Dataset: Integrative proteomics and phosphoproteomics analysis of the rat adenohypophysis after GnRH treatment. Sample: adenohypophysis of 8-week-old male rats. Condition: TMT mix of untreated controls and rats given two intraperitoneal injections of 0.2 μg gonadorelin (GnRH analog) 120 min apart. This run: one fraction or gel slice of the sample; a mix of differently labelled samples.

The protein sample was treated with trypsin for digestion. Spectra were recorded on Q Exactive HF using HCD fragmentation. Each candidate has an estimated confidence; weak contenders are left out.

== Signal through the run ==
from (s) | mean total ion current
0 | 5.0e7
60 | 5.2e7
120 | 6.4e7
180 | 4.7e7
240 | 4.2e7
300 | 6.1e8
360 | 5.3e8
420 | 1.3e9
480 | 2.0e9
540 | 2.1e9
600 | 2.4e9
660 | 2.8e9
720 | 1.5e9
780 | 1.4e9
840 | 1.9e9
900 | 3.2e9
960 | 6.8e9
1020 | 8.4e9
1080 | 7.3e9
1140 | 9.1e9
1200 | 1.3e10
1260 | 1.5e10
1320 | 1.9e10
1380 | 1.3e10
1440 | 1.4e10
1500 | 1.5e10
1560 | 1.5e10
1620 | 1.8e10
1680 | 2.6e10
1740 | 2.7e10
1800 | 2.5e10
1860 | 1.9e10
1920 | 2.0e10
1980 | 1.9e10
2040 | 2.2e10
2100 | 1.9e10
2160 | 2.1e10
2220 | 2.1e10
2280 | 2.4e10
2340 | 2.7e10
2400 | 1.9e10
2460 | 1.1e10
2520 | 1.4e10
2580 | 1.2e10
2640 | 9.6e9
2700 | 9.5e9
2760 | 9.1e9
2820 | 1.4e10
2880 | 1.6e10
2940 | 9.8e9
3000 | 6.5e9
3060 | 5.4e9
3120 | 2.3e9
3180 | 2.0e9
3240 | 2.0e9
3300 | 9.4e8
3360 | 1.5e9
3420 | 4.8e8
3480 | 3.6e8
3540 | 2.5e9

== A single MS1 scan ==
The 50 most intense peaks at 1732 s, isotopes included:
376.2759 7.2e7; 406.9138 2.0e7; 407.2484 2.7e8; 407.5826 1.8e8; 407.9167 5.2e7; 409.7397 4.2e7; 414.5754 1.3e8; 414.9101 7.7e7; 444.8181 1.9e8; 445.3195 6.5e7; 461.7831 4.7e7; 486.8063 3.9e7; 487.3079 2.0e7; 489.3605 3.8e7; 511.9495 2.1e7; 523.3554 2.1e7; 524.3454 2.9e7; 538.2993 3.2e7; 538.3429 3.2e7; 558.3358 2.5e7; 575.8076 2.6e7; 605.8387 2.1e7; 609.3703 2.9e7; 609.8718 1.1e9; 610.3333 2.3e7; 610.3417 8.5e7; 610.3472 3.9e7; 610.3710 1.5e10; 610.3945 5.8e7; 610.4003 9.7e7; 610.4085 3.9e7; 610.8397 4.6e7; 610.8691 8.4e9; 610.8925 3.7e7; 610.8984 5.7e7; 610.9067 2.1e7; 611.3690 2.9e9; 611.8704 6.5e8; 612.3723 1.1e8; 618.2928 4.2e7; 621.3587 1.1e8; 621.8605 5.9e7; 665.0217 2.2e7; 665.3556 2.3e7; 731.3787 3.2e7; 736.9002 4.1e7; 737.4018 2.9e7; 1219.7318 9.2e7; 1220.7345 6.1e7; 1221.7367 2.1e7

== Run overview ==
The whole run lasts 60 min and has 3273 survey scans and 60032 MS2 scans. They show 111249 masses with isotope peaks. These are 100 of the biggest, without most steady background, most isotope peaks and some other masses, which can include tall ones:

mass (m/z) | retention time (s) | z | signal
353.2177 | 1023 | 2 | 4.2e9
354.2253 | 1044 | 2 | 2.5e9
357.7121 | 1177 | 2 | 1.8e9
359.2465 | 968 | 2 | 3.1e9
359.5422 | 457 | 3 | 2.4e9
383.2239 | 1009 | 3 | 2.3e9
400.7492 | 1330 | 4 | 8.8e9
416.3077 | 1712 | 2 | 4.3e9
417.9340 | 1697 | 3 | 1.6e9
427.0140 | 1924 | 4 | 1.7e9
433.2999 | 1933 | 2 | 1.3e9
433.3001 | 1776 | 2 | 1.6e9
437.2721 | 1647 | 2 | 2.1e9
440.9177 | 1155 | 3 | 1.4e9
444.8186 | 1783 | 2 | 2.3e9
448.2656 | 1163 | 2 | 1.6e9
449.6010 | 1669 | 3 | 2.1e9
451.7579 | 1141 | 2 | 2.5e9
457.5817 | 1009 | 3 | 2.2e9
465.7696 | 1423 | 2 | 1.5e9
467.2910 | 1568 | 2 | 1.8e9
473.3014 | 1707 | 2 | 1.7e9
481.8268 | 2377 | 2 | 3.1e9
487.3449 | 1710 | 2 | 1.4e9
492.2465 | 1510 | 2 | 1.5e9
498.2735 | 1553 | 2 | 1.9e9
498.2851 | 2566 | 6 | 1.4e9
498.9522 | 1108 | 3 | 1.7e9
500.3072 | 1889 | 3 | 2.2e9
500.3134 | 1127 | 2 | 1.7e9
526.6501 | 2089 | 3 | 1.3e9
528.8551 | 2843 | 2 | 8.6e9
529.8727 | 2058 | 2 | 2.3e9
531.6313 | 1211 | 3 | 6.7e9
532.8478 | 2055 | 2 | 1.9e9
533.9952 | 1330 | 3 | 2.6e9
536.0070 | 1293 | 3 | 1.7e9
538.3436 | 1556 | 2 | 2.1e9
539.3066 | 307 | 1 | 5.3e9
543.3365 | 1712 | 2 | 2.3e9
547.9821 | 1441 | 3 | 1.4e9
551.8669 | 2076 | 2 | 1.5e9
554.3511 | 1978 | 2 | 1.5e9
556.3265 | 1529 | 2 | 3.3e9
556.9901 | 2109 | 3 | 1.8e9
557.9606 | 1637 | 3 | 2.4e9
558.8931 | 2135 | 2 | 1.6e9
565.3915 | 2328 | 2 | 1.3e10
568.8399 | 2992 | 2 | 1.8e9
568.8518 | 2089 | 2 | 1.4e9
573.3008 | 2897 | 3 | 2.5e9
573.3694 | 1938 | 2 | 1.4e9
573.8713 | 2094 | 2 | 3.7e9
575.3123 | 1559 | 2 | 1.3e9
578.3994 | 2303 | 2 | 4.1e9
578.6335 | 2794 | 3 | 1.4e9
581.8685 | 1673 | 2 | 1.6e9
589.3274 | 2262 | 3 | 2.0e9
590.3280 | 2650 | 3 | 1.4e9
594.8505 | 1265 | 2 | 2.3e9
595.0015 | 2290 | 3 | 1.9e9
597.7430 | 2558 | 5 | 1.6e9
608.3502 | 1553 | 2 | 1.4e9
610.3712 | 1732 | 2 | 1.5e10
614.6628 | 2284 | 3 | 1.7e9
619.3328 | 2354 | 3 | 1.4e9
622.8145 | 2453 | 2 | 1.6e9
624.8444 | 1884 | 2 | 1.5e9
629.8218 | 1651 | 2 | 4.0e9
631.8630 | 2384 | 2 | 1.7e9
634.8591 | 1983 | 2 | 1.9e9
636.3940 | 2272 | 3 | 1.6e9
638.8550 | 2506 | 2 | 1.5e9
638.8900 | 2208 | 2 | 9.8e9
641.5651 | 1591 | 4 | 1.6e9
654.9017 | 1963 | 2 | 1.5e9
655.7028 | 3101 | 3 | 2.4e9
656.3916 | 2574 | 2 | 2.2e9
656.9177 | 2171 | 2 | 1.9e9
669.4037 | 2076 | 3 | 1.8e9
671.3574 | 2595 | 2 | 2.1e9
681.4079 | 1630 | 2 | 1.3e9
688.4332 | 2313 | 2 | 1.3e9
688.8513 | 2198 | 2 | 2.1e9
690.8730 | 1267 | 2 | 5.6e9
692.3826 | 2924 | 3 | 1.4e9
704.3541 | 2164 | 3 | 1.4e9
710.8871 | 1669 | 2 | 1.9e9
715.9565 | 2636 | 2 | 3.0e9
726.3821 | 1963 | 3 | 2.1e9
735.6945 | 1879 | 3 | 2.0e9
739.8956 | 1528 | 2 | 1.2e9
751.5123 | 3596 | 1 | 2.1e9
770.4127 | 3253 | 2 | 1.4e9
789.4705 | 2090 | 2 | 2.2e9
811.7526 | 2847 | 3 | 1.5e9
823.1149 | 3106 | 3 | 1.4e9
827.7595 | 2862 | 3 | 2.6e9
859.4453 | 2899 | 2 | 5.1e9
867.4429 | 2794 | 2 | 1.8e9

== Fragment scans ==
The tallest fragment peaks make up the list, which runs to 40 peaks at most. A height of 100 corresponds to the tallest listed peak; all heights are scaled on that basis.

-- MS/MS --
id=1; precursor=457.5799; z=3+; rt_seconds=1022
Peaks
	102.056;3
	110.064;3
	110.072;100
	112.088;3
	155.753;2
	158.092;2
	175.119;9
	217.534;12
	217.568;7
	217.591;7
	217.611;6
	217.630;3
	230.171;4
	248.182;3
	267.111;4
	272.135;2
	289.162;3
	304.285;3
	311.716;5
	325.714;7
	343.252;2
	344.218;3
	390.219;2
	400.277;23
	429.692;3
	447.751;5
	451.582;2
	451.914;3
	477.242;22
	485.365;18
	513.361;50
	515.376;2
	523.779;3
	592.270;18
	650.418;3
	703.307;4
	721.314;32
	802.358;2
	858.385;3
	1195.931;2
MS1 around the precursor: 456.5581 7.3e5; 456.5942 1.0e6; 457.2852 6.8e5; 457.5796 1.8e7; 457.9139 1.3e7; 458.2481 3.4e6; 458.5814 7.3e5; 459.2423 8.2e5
Annotation: 102.06 imm. E | 110.07 imm. H | 112.09 imm. R-NH3 | 158.09 y1-NH3 | 175.12 y1 | 230.17 tag ion | 267.11 int HE | 272.14 y2-NH3 | 289.16 y2 | 325.71 b4 2+ | 343.25 b1 | 400.28 b2 | 429.69 y7 2+ | 447.75 b6 2+ | 451.58 parent-H2O 3+ | 451.91 parent-H2O 3+ iso1 | 477.24 y4 | 485.37 a3 | 513.36 b3 | 592.27 y5 | 650.42 b4 | 703.31 y6-H2O | 721.31 y6
Peptide call: (tmt)-LGIHEDSTNR
Assignment confidence: very high

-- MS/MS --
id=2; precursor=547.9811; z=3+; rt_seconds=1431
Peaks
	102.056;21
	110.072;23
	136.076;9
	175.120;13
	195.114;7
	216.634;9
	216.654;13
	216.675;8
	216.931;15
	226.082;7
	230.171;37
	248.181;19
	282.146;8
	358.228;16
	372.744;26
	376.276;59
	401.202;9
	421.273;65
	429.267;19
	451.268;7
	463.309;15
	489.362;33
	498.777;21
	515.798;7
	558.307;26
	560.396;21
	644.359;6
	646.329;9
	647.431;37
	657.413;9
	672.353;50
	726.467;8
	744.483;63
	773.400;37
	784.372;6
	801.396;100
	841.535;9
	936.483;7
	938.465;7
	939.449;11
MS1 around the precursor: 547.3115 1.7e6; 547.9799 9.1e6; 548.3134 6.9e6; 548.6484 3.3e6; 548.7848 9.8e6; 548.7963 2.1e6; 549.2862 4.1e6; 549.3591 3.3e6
Annotation: 102.06 imm. E | 195.11 int PP | 230.17 tag ion | 282.15 int PPS | 358.23 b1 | 372.74 y5 2+ | 376.28 y1 | 421.27 y6 2+ | 429.27 b2 | 489.36 y2 | 558.31 b3 | 560.40 y3 | 644.36 a4 | 647.43 y4 | 672.35 b4 | 726.47 y5-H2O | 744.48 y5 | 773.40 a5 | 784.37 b5-NH3 | 801.40 b5 | 841.54 y6
Peptide call: (tmt)-QAENEPPSALK(tmt)
Assignment confidence: very high

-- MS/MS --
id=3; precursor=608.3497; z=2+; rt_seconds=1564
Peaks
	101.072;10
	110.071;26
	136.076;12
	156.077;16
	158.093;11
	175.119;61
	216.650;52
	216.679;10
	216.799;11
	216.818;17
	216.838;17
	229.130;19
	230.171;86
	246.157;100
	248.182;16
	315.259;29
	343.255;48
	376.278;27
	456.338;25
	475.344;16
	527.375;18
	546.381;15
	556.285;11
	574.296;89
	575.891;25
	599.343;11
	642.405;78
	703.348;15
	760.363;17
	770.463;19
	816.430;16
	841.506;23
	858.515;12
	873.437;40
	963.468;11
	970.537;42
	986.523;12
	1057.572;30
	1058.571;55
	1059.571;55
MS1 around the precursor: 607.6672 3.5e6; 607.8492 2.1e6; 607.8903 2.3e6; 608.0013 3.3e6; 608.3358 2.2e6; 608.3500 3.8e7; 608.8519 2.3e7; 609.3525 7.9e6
Annotation: 101.07 imm. Q | 158.09 y1-NH3 | 175.12 y1 | 229.13 y2-NH3 | 230.17 tag ion | 246.16 y2 | 315.26 a1 | 343.26 b1 | 456.34 b2 | 527.38 b3 | 556.29 y5-H2O | 574.30 y5 | 599.34 parent-H2O 2+ | 642.41 b4 | 760.36 y7 | 770.46 b5 | 841.51 b6 | 873.44 y8 | 970.54 b7
Peptide call: (tmt)-LLADQAEAR
Assignment confidence: very high

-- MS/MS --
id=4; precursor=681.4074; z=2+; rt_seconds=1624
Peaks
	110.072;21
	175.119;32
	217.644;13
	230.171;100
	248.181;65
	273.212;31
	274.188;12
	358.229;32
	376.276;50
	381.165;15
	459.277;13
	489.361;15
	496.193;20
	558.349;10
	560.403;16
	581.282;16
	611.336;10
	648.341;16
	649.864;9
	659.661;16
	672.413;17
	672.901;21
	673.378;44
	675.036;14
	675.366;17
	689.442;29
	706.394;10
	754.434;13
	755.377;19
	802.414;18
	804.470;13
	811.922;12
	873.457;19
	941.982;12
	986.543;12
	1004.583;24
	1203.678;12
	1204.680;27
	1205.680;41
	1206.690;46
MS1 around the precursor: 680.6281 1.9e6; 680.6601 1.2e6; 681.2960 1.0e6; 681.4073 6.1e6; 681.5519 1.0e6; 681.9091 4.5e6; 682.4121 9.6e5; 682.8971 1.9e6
Annotation: 230.17 tag ion | 358.23 b1 | 376.28 y1 | 459.28 b2 | 489.36 y2 | 558.35 b3 | 560.40 y3 | 672.41 parent-H2O 2+ | 672.90 parent-NH3 2+ | 673.38 b4 | 689.44 y4 | 802.41 b5 | 804.47 y5 | 873.46 b6 | 986.54 b7 | 1004.58 y7
Peptide call: (tmt)-QTVDEALK(tmt)
Assignment confidence: very high

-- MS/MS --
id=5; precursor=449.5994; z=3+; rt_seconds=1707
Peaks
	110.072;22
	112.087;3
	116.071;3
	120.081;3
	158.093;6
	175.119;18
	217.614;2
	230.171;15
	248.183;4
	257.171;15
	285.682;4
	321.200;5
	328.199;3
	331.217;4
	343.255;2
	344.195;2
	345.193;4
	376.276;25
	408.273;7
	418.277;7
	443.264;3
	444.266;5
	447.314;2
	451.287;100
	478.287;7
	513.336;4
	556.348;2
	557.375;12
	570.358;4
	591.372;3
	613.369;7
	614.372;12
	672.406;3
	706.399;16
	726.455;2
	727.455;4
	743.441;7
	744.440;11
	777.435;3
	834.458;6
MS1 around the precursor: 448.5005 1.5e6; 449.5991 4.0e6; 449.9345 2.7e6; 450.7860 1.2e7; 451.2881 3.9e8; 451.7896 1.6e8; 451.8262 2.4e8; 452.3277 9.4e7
Annotation: 110.07 imm. H | 120.08 imm. F | 230.17 tag ion | 257.17 y2 2+ | 285.68 y3 2+ | 321.20 y4 2+ | 331.22 b1 | 376.28 y1 | 478.29 b2 | 513.34 y2 | 570.36 y3 | 591.37 b3 | 706.40 b4 | 777.44 b5 | 834.46 b6
Peptide call: (tmt)-TFLDAGHK(tmt)
Assignment confidence: very high

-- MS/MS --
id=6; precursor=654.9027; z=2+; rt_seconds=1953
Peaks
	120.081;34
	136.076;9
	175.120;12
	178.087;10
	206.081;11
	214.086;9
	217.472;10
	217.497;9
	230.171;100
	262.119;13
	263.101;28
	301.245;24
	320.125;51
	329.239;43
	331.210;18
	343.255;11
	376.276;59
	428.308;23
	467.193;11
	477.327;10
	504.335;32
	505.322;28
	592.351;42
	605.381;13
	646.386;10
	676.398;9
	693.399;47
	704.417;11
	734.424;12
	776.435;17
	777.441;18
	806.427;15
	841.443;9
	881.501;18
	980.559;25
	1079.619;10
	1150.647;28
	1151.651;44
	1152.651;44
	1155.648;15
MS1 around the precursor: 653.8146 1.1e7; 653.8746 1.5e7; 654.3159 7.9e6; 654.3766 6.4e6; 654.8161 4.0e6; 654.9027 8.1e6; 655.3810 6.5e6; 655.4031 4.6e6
Annotation: 120.08 imm. F | 230.17 tag ion | 301.25 a1 | 329.24 b1 | 376.28 y1 | 428.31 b2 | 477.33 y2 | 605.38 y3 | 646.39 parent-NH3 2+ | 704.42 b4 | 734.42 y4 | 881.50 y5 | 980.56 y6
Peptide call: (tmt)-VVFEQTK(tmt)
Assignment confidence: very high

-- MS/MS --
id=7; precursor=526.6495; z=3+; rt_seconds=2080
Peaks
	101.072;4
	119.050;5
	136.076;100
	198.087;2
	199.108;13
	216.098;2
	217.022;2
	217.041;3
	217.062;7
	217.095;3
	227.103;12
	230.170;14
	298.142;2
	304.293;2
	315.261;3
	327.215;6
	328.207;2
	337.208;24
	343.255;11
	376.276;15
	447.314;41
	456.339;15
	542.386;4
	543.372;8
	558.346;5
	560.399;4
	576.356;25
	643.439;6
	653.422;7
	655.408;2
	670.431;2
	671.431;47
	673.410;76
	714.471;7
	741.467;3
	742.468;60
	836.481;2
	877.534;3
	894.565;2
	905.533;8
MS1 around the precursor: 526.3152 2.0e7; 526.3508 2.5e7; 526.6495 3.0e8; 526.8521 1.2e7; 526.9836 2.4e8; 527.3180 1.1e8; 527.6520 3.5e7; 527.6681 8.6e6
Annotation: 101.07 imm. Q | 136.08 imm. Y | 198.09 int SQ-H2O | 199.11 int PE-CO | 216.10 int SQ | 227.10 int PE | 230.17 tag ion | 298.14 int PEA | 315.26 a1 | 337.21 y4 2+ | 343.26 b1 | 376.28 y1 | 447.31 y2 | 456.34 b2 | 543.37 b3 | 558.35 y3-H2O | 576.36 y3 | 643.44 a4 | 653.42 b4-H2O | 671.43 b4 | 673.41 y4 | 714.47 a5 | 742.47 b5 | 836.48 y5 | 877.53 a6 | 905.53 b6
Peptide call: (tmt)-IISQAYPEAK(tmt)
Assignment confidence: very high

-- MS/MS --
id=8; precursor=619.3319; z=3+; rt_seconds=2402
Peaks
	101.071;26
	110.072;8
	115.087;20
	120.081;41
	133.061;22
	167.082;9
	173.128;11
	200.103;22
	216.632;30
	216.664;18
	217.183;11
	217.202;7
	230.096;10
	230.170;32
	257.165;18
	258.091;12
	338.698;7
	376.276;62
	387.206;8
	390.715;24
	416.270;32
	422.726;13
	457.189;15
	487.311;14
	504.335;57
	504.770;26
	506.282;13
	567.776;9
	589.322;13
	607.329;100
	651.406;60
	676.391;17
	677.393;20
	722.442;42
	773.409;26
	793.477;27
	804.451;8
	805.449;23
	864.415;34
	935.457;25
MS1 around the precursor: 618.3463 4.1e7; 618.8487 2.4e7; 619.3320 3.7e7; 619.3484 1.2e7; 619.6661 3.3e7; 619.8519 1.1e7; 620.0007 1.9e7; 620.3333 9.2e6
Annotation: 101.07 imm. Q | 120.08 imm. F | 200.10 int AQ | 230.10 int PC(cam)-CO | 230.17 tag ion | 258.09 int PC(cam) | 376.28 y1 | 457.19 int PC(cam)AQ | 487.31 y2-NH3 | 504.34 y2 | 506.28 b2 | 589.32 b3-H2O | 607.33 b3 | 651.41 y3 | 722.44 y4 | 793.48 y5 | 864.42 b5 | 935.46 b6
Peptide call: (tmt)-EFTPC(cam)AQAAFQK(tmt)
Assignment confidence: very high

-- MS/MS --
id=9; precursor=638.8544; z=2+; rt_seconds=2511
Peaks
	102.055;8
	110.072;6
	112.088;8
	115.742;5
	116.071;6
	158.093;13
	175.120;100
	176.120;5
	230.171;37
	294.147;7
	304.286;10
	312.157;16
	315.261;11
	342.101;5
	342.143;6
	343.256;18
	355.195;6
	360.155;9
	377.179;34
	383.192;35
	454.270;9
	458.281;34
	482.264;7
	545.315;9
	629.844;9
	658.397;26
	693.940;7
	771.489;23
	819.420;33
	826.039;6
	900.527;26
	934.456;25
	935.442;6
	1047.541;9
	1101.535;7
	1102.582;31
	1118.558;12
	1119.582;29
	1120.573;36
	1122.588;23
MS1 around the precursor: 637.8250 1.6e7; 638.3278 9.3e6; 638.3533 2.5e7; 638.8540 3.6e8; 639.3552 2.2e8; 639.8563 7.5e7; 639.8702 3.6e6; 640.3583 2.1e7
Annotation: 102.06 imm. E | 112.09 imm. R-NH3 | 158.09 y1-NH3 | 175.12 y1 | 230.17 tag ion | 315.26 a1 | 343.26 b1 | 360.16 y3-NH3 | 377.18 y3 | 458.28 b2 | 545.32 b3 | 629.84 parent-H2O 2+ | 658.40 b4 | 771.49 b5 | 819.42 y7 | 900.53 b6 | 934.46 y8 | 1102.58 b8
Peptide call: (tmt)-IDSLLESDR
Assignment confidence: very high

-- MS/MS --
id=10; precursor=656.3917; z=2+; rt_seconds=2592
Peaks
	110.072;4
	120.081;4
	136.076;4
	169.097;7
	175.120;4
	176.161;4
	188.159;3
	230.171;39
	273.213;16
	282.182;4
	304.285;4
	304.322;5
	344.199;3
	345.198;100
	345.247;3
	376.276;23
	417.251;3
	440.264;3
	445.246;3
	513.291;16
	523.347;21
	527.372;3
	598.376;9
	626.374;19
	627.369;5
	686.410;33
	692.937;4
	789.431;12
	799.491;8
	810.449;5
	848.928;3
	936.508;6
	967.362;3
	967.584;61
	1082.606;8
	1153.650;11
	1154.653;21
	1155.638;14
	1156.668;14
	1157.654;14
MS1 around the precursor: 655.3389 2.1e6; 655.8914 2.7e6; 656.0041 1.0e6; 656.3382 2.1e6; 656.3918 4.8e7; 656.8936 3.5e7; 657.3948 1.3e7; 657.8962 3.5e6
Annotation: 120.08 imm. F | 136.08 imm. Y | 169.10 int PA | 230.17 tag ion | 282.18 int PAI | 345.20 b1 | 376.28 y1 | 445.25 int PAIY | 513.29 b3 | 523.35 y2 | 598.38 a4 | 626.37 b4 | 686.41 y3 | 789.43 b5 | 799.49 y4 | 936.51 b6 | 967.58 y6
Peptide call: (tmt)-DPAIYFK(tmt)
Assignment confidence: very high

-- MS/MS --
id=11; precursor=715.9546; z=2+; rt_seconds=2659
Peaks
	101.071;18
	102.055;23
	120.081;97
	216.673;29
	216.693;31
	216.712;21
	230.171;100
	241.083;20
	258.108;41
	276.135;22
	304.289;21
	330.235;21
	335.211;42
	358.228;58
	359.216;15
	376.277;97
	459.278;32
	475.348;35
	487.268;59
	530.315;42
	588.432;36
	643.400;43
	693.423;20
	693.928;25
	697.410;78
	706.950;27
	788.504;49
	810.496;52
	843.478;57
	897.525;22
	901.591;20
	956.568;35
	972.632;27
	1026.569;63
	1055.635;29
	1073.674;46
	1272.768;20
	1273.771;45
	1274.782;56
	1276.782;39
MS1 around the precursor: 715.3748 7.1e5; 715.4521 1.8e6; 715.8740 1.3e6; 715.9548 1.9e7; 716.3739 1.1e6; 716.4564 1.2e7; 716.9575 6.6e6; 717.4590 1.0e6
Annotation: 101.07 imm. Q | 102.06 imm. E | 230.17 tag ion | 330.24 a1 | 358.23 b1 | 376.28 y1 | 459.28 b2 | 475.35 y2 | 530.32 b3 | 588.43 y3 | 643.40 b4 | 697.41 b5-NH3 | 706.95 parent-H2O 2+ | 788.50 y5 | 843.48 b6 | 901.59 y6 | 956.57 b7 | 972.63 y7 | 1055.64 b8 | 1073.67 y8
Peptide call: (tmt)-QTALAELVK(tmt)
Assignment confidence: very high

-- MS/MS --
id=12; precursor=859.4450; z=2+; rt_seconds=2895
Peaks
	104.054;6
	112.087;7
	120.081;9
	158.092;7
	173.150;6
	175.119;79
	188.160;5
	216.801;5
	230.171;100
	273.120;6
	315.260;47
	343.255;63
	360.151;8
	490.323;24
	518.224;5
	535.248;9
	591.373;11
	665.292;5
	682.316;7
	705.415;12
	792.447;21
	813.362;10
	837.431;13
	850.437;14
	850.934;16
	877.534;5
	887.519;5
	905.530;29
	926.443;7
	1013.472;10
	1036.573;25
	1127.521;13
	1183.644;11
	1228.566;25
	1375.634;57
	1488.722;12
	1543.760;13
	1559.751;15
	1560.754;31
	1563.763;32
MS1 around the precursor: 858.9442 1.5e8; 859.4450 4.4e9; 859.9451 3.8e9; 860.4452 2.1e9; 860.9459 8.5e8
Annotation: 104.05 imm. M | 112.09 imm. R-NH3 | 120.08 imm. F | 158.09 y1-NH3 | 175.12 y1 | 230.17 tag ion | 273.12 y2-NH3 | 315.26 a1 | 343.26 b1 | 360.15 y3-NH3 | 490.32 b2 | 518.22 y5-NH3 | 535.25 y5 | 591.37 b3 | 665.29 y6-NH3 | 682.32 y6 | 705.42 b4 | 792.45 b5 | 813.36 y7 | 850.44 parent-H2O 2+ | 850.93 parent-NH3 2+ | 877.53 a6 | 887.52 b6-H2O | 905.53 b6 | 926.44 y8 | 1013.47 y9 | 1036.57 b7 | 1127.52 y10 | 1183.64 b8 | 1228.57 y11 | 1375.63 y12 | 1543.76 b12
Peptide call: (tmt)-IFTNSLMFGTSDR
Assignment confidence: very high

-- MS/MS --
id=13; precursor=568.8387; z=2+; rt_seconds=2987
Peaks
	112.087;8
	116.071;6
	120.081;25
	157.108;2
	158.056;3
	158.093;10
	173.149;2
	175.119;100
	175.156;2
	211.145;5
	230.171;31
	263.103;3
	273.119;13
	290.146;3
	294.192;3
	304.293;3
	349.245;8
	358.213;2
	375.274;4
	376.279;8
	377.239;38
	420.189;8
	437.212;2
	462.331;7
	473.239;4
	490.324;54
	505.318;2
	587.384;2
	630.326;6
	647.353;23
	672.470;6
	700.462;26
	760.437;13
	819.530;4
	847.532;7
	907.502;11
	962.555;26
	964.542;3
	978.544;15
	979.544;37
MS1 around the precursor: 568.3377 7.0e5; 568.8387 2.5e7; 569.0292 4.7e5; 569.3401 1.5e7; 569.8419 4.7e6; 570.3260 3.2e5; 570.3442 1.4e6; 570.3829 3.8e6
Annotation: 112.09 imm. R-NH3 | 120.08 imm. F | 157.11 y1-H2O | 158.09 y1-NH3 | 175.12 y1 | 211.15 int LP | 230.17 tag ion | 263.10 int FD | 273.12 y2-NH3 | 290.15 y2 | 349.25 a1 | 358.21 int PLF | 377.24 b1 | 420.19 y3-NH3 | 437.21 y3 | 462.33 a2 | 473.24 int PLFD | 490.32 b2 | 587.38 b3 | 630.33 y5-NH3 | 647.35 y5 | 672.47 a4 | 700.46 b4 | 760.44 y6 | 819.53 a5 | 847.53 b5 | 962.56 b6
Peptide call: (tmt)-FLPLFDR
Assignment confidence: very high

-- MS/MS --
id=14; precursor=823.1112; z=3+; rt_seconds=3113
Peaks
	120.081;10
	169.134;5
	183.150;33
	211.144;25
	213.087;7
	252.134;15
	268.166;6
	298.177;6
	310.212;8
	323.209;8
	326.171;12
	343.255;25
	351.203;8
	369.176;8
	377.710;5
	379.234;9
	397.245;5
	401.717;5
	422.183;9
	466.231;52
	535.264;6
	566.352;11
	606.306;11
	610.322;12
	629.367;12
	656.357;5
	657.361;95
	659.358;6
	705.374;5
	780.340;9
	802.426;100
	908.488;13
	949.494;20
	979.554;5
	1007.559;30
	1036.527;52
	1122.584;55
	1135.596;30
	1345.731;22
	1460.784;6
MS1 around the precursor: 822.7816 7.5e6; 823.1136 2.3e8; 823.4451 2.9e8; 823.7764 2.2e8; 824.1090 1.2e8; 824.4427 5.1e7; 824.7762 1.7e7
Annotation: 120.08 imm. F | 183.15 int PI-CO | 211.14 int PI | 213.09 int DP | 252.13 int PPG | 268.17 int PVA | 310.21 int PIV | 326.17 int DPI | 343.26 b1 | 351.20 int PPGV | 369.18 int PGVD | 397.25 int PIVS | 401.72 y7 2+ | 422.18 y3 | 466.23 int PPGVD | 535.26 y4 | 606.31 y5 | 629.37 a4 | 657.36 b4 | 705.37 y6 | 802.43 y7 | 908.49 b7 | 949.49 y8 | 1007.56 b8 | 1036.53 y9 | 1122.58 b9 | 1135.60 y10 | 1345.73 y12
Peptide call: (tmt)-LPGC(cam)PPGVDPIVSFPVALSC(cam)R
Assignment confidence: very high

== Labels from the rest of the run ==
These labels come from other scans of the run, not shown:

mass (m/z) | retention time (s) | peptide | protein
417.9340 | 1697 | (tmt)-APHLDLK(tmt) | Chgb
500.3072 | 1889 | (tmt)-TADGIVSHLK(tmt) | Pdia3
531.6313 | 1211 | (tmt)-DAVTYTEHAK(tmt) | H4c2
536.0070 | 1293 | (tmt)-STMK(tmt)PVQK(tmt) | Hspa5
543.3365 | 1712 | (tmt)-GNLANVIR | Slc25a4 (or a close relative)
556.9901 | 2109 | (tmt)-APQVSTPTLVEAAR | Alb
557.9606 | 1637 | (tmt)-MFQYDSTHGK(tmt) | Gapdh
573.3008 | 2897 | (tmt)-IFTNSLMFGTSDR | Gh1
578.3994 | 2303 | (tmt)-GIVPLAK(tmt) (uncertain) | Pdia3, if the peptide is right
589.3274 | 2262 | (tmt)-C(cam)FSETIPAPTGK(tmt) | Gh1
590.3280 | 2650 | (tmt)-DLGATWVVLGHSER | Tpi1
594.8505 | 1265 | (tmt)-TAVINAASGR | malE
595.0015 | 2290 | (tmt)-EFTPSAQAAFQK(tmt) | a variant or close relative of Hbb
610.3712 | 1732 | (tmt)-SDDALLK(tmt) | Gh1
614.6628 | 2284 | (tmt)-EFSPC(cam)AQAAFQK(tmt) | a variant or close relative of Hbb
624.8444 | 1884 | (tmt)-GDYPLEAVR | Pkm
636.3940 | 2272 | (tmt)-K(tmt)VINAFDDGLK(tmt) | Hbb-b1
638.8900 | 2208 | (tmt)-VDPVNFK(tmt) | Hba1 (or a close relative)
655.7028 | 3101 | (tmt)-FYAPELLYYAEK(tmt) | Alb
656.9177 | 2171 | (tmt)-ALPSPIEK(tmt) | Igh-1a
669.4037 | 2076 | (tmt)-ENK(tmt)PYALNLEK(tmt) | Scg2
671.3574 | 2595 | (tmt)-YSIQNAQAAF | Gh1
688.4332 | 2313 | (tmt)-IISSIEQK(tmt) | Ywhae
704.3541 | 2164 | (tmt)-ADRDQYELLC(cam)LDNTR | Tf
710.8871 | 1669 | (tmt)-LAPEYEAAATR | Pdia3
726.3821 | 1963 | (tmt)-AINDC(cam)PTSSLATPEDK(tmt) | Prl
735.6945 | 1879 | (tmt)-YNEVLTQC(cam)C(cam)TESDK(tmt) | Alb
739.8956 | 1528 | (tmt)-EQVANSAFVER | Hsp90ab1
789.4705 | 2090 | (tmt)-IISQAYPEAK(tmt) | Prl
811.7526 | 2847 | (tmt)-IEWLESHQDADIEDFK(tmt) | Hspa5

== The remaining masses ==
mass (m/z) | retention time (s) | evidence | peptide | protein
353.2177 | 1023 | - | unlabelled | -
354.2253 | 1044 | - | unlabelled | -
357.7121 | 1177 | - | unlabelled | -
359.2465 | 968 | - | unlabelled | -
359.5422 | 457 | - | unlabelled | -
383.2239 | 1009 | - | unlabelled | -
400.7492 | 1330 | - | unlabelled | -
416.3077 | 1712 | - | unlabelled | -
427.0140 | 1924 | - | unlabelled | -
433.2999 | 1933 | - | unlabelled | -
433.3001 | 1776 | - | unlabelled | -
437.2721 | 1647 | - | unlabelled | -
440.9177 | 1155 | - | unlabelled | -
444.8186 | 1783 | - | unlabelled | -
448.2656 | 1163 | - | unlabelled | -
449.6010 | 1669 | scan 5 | (tmt)-TFLDAGHK(tmt) | Pdia3
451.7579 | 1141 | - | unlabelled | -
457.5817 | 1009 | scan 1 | (tmt)-LGIHEDSTNR | Hsp90ab1
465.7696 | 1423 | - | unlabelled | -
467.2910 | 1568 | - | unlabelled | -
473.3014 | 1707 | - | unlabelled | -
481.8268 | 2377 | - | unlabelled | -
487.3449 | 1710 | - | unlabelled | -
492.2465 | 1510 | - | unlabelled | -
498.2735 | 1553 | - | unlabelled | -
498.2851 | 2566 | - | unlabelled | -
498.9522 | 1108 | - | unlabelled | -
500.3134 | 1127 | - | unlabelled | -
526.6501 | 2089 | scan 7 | (tmt)-IISQAYPEAK(tmt) | Prl
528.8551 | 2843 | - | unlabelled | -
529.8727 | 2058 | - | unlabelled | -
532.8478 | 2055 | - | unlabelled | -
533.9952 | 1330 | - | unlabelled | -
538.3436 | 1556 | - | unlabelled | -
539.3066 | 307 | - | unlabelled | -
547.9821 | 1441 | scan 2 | (tmt)-QAENEPPSALK(tmt) | Scg2
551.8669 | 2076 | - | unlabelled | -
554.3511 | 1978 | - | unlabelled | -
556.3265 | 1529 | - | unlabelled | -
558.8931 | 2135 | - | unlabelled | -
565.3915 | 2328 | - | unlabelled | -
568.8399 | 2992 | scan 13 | (tmt)-FLPLFDR | Hspe1
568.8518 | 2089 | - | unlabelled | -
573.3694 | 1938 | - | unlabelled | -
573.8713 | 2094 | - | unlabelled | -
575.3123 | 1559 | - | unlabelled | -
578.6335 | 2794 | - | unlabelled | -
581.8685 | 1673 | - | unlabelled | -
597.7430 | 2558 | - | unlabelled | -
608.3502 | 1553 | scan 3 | (tmt)-LLADQAEAR | Rpl19
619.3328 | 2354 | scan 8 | (tmt)-EFTPC(cam)AQAAFQK(tmt) | Hbb (or a close relative)
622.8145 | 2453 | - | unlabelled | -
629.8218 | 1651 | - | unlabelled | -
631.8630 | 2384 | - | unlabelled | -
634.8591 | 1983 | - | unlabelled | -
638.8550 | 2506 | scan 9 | (tmt)-IDSLLESDR | Clu
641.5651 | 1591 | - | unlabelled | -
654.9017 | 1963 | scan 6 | (tmt)-VVFEQTK(tmt) | Tpi1
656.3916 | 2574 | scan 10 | (tmt)-DPAIYFK(tmt) | Calr
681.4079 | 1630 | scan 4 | (tmt)-QTVDEALK(tmt) | malE
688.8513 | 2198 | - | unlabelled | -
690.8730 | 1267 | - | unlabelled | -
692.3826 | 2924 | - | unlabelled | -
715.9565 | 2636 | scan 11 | (tmt)-QTALAELVK(tmt) | Alb
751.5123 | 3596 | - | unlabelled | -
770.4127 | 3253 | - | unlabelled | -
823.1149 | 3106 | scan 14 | (tmt)-LPGC(cam)PPGVDPIVSFPVALSC(cam)R | Lhb
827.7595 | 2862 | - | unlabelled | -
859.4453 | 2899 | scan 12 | (tmt)-IFTNSLMFGTSDR | Gh1
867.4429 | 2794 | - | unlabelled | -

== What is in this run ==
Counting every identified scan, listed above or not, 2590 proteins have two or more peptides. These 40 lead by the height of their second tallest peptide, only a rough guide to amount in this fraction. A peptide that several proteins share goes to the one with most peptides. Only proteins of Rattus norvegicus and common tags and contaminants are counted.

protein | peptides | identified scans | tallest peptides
Somatotropin (Gh1, P01244) | 26 | 186 | 1.5e10 5.1e9 2.1e9
Albumin (Alb, P02770) | 26 | 90 | 3.0e9 2.4e9 2.0e9
Protein disulfide-isomerase A3 (Pdia3, P11598) | 18 | 47 | 4.1e9 2.2e9 2.1e9
Prolactin (Prl, P01237) | 16 | 62 | 2.2e9 2.1e9 1.1e9
Hemoglobin subunit beta-1 (Hbb, P02091) | 17 | 83 | 1.9e9 1.7e9 1.4e9
Endoplasmic reticulum chaperone BiP (Hspa5, P06761) | 13 | 40 | 1.7e9 1.5e9 5.9e8
Secretogranin-2 (Scg2, P10362) | 23 | 67 | 1.8e9 1.4e9 6.3e8
Triosephosphate isomerase (Tpi1, P48500) | 8 | 21 | 1.5e9 1.4e9 4.5e8
Maltose/maltodextrin-binding periplasmic protein (malE, P0AEX9, Escherichia coli) | 17 | 46 | 2.3e9 1.3e9 7.2e8
Heat shock protein HSP 90-beta (Hsp90ab1, P34058) | 15 | 23 | 2.2e9 1.2e9 9.5e7
Calreticulin (Calr, P18418) | 18 | 52 | 2.2e9 1.1e9 1.0e9
Heat shock cognate 71 kDa protein (Hspa8, P63018) | 19 | 47 | 1.2e9 1.1e9 4.6e8
Carboxypeptidase E (Cpe, P15087) | 15 | 39 | 1.1e9 9.8e8 3.3e8
Heat shock protein HSP 90-alpha (Hsp90aa1, P82995) | 6 | 12 | 1.1e9 8.9e8 2.6e8
Histone H4 (H4c2, P62804) | 5 | 25 | 6.7e9 8.4e8 1.4e8
Stathmin (Stmn1, P13668) | 2 | 5 | 8.9e8 7.9e8
Pyruvate kinase PKM (Pkm, P11980) | 14 | 31 | 1.5e9 7.5e8 7.3e8
Secretogranin-1 (Chgb, O35314) | 14 | 23 | 1.6e9 7.4e8 2.3e8
Hemoglobin subunit alpha-1/2 (Hba1, P01946) | 22 | 76 | 9.8e9 7.3e8 2.9e8
Endoplasmin (Hsp90b1, Q66HD0) | 11 | 30 | 9.7e8 7.0e8 3.5e8
Serine protease inhibitor A3L (Serpina3l, P05544) | 8 | 15 | 7.8e8 6.7e8 4.3e8
Poly(rC) binding protein 2 (Pcbp2, A0A8I6AP00) | 9 | 19 | 6.6e8 6.2e8 5.8e8
Malate dehydrogenase, cytoplasmic (Mdh1, O88989) | 5 | 12 | 6.6e8 6.1e8 2.1e8
Serotransferrin (Tf, P12346) | 16 | 43 | 1.4e9 6.0e8 2.2e8
Alpha-1-inhibitor 3 (A1i3, P14046) | 28 | 64 | 7.0e8 5.9e8 2.5e8
Tubulin alpha-1A chain (Tuba1a, P68370) (or a close relative) | 12 | 34 | 1.3e9 5.9e8 2.3e8
Glyceraldehyde-3-phosphate dehydrogenase (Gapdh, P04797) | 13 | 31 | 2.4e9 5.9e8 3.1e8
Nucleolin (Ncl, P13383) | 6 | 9 | 6.8e8 5.9e8 1.5e8
Fructose-bisphosphate aldolase A (Aldoa, P05065) | 13 | 24 | 1.3e9 5.6e8 4.7e8
Large ribosomal subunit protein uL3 (Rpl3, P21531) | 8 | 19 | 6.6e8 5.6e8 5.2e8
Phosphoglycerate mutase 1 (Pgam1, P25113) | 10 | 19 | 7.1e8 5.5e8 2.4e7
Clathrin heavy chain 1 (Cltc, P11442) | 22 | 33 | 5.8e8 4.9e8 4.5e8
Calnexin (Canx, P35565) | 8 | 14 | 6.6e8 4.9e8 6.2e7
Elongation factor 2 (Eef2, P05197) | 15 | 45 | 5.9e8 4.8e8 3.5e8
Aconitate hydratase, mitochondrial (Aco2, Q9ER34) | 10 | 18 | 5.6e8 4.7e8 3.2e8
Large ribosomal subunit protein uL4 (Rpl4, P50878) | 7 | 13 | 8.1e8 4.7e8 5.3e7
Ubiquitin-like modifier-activating enzyme 1 (Uba1, Q5U300) | 10 | 15 | 6.3e8 4.6e8 3.5e7
Clusterin (Clu, P05371) | 9 | 15 | 1.5e9 4.6e8 3.1e8
Peroxiredoxin-1 (Prdx1, Q63716) | 4 | 8 | 5.9e8 4.6e8 5.9e6
Protein disulfide-isomerase (P4hb, P04785) | 8 | 17 | 8.7e8 4.5e8 4.5e8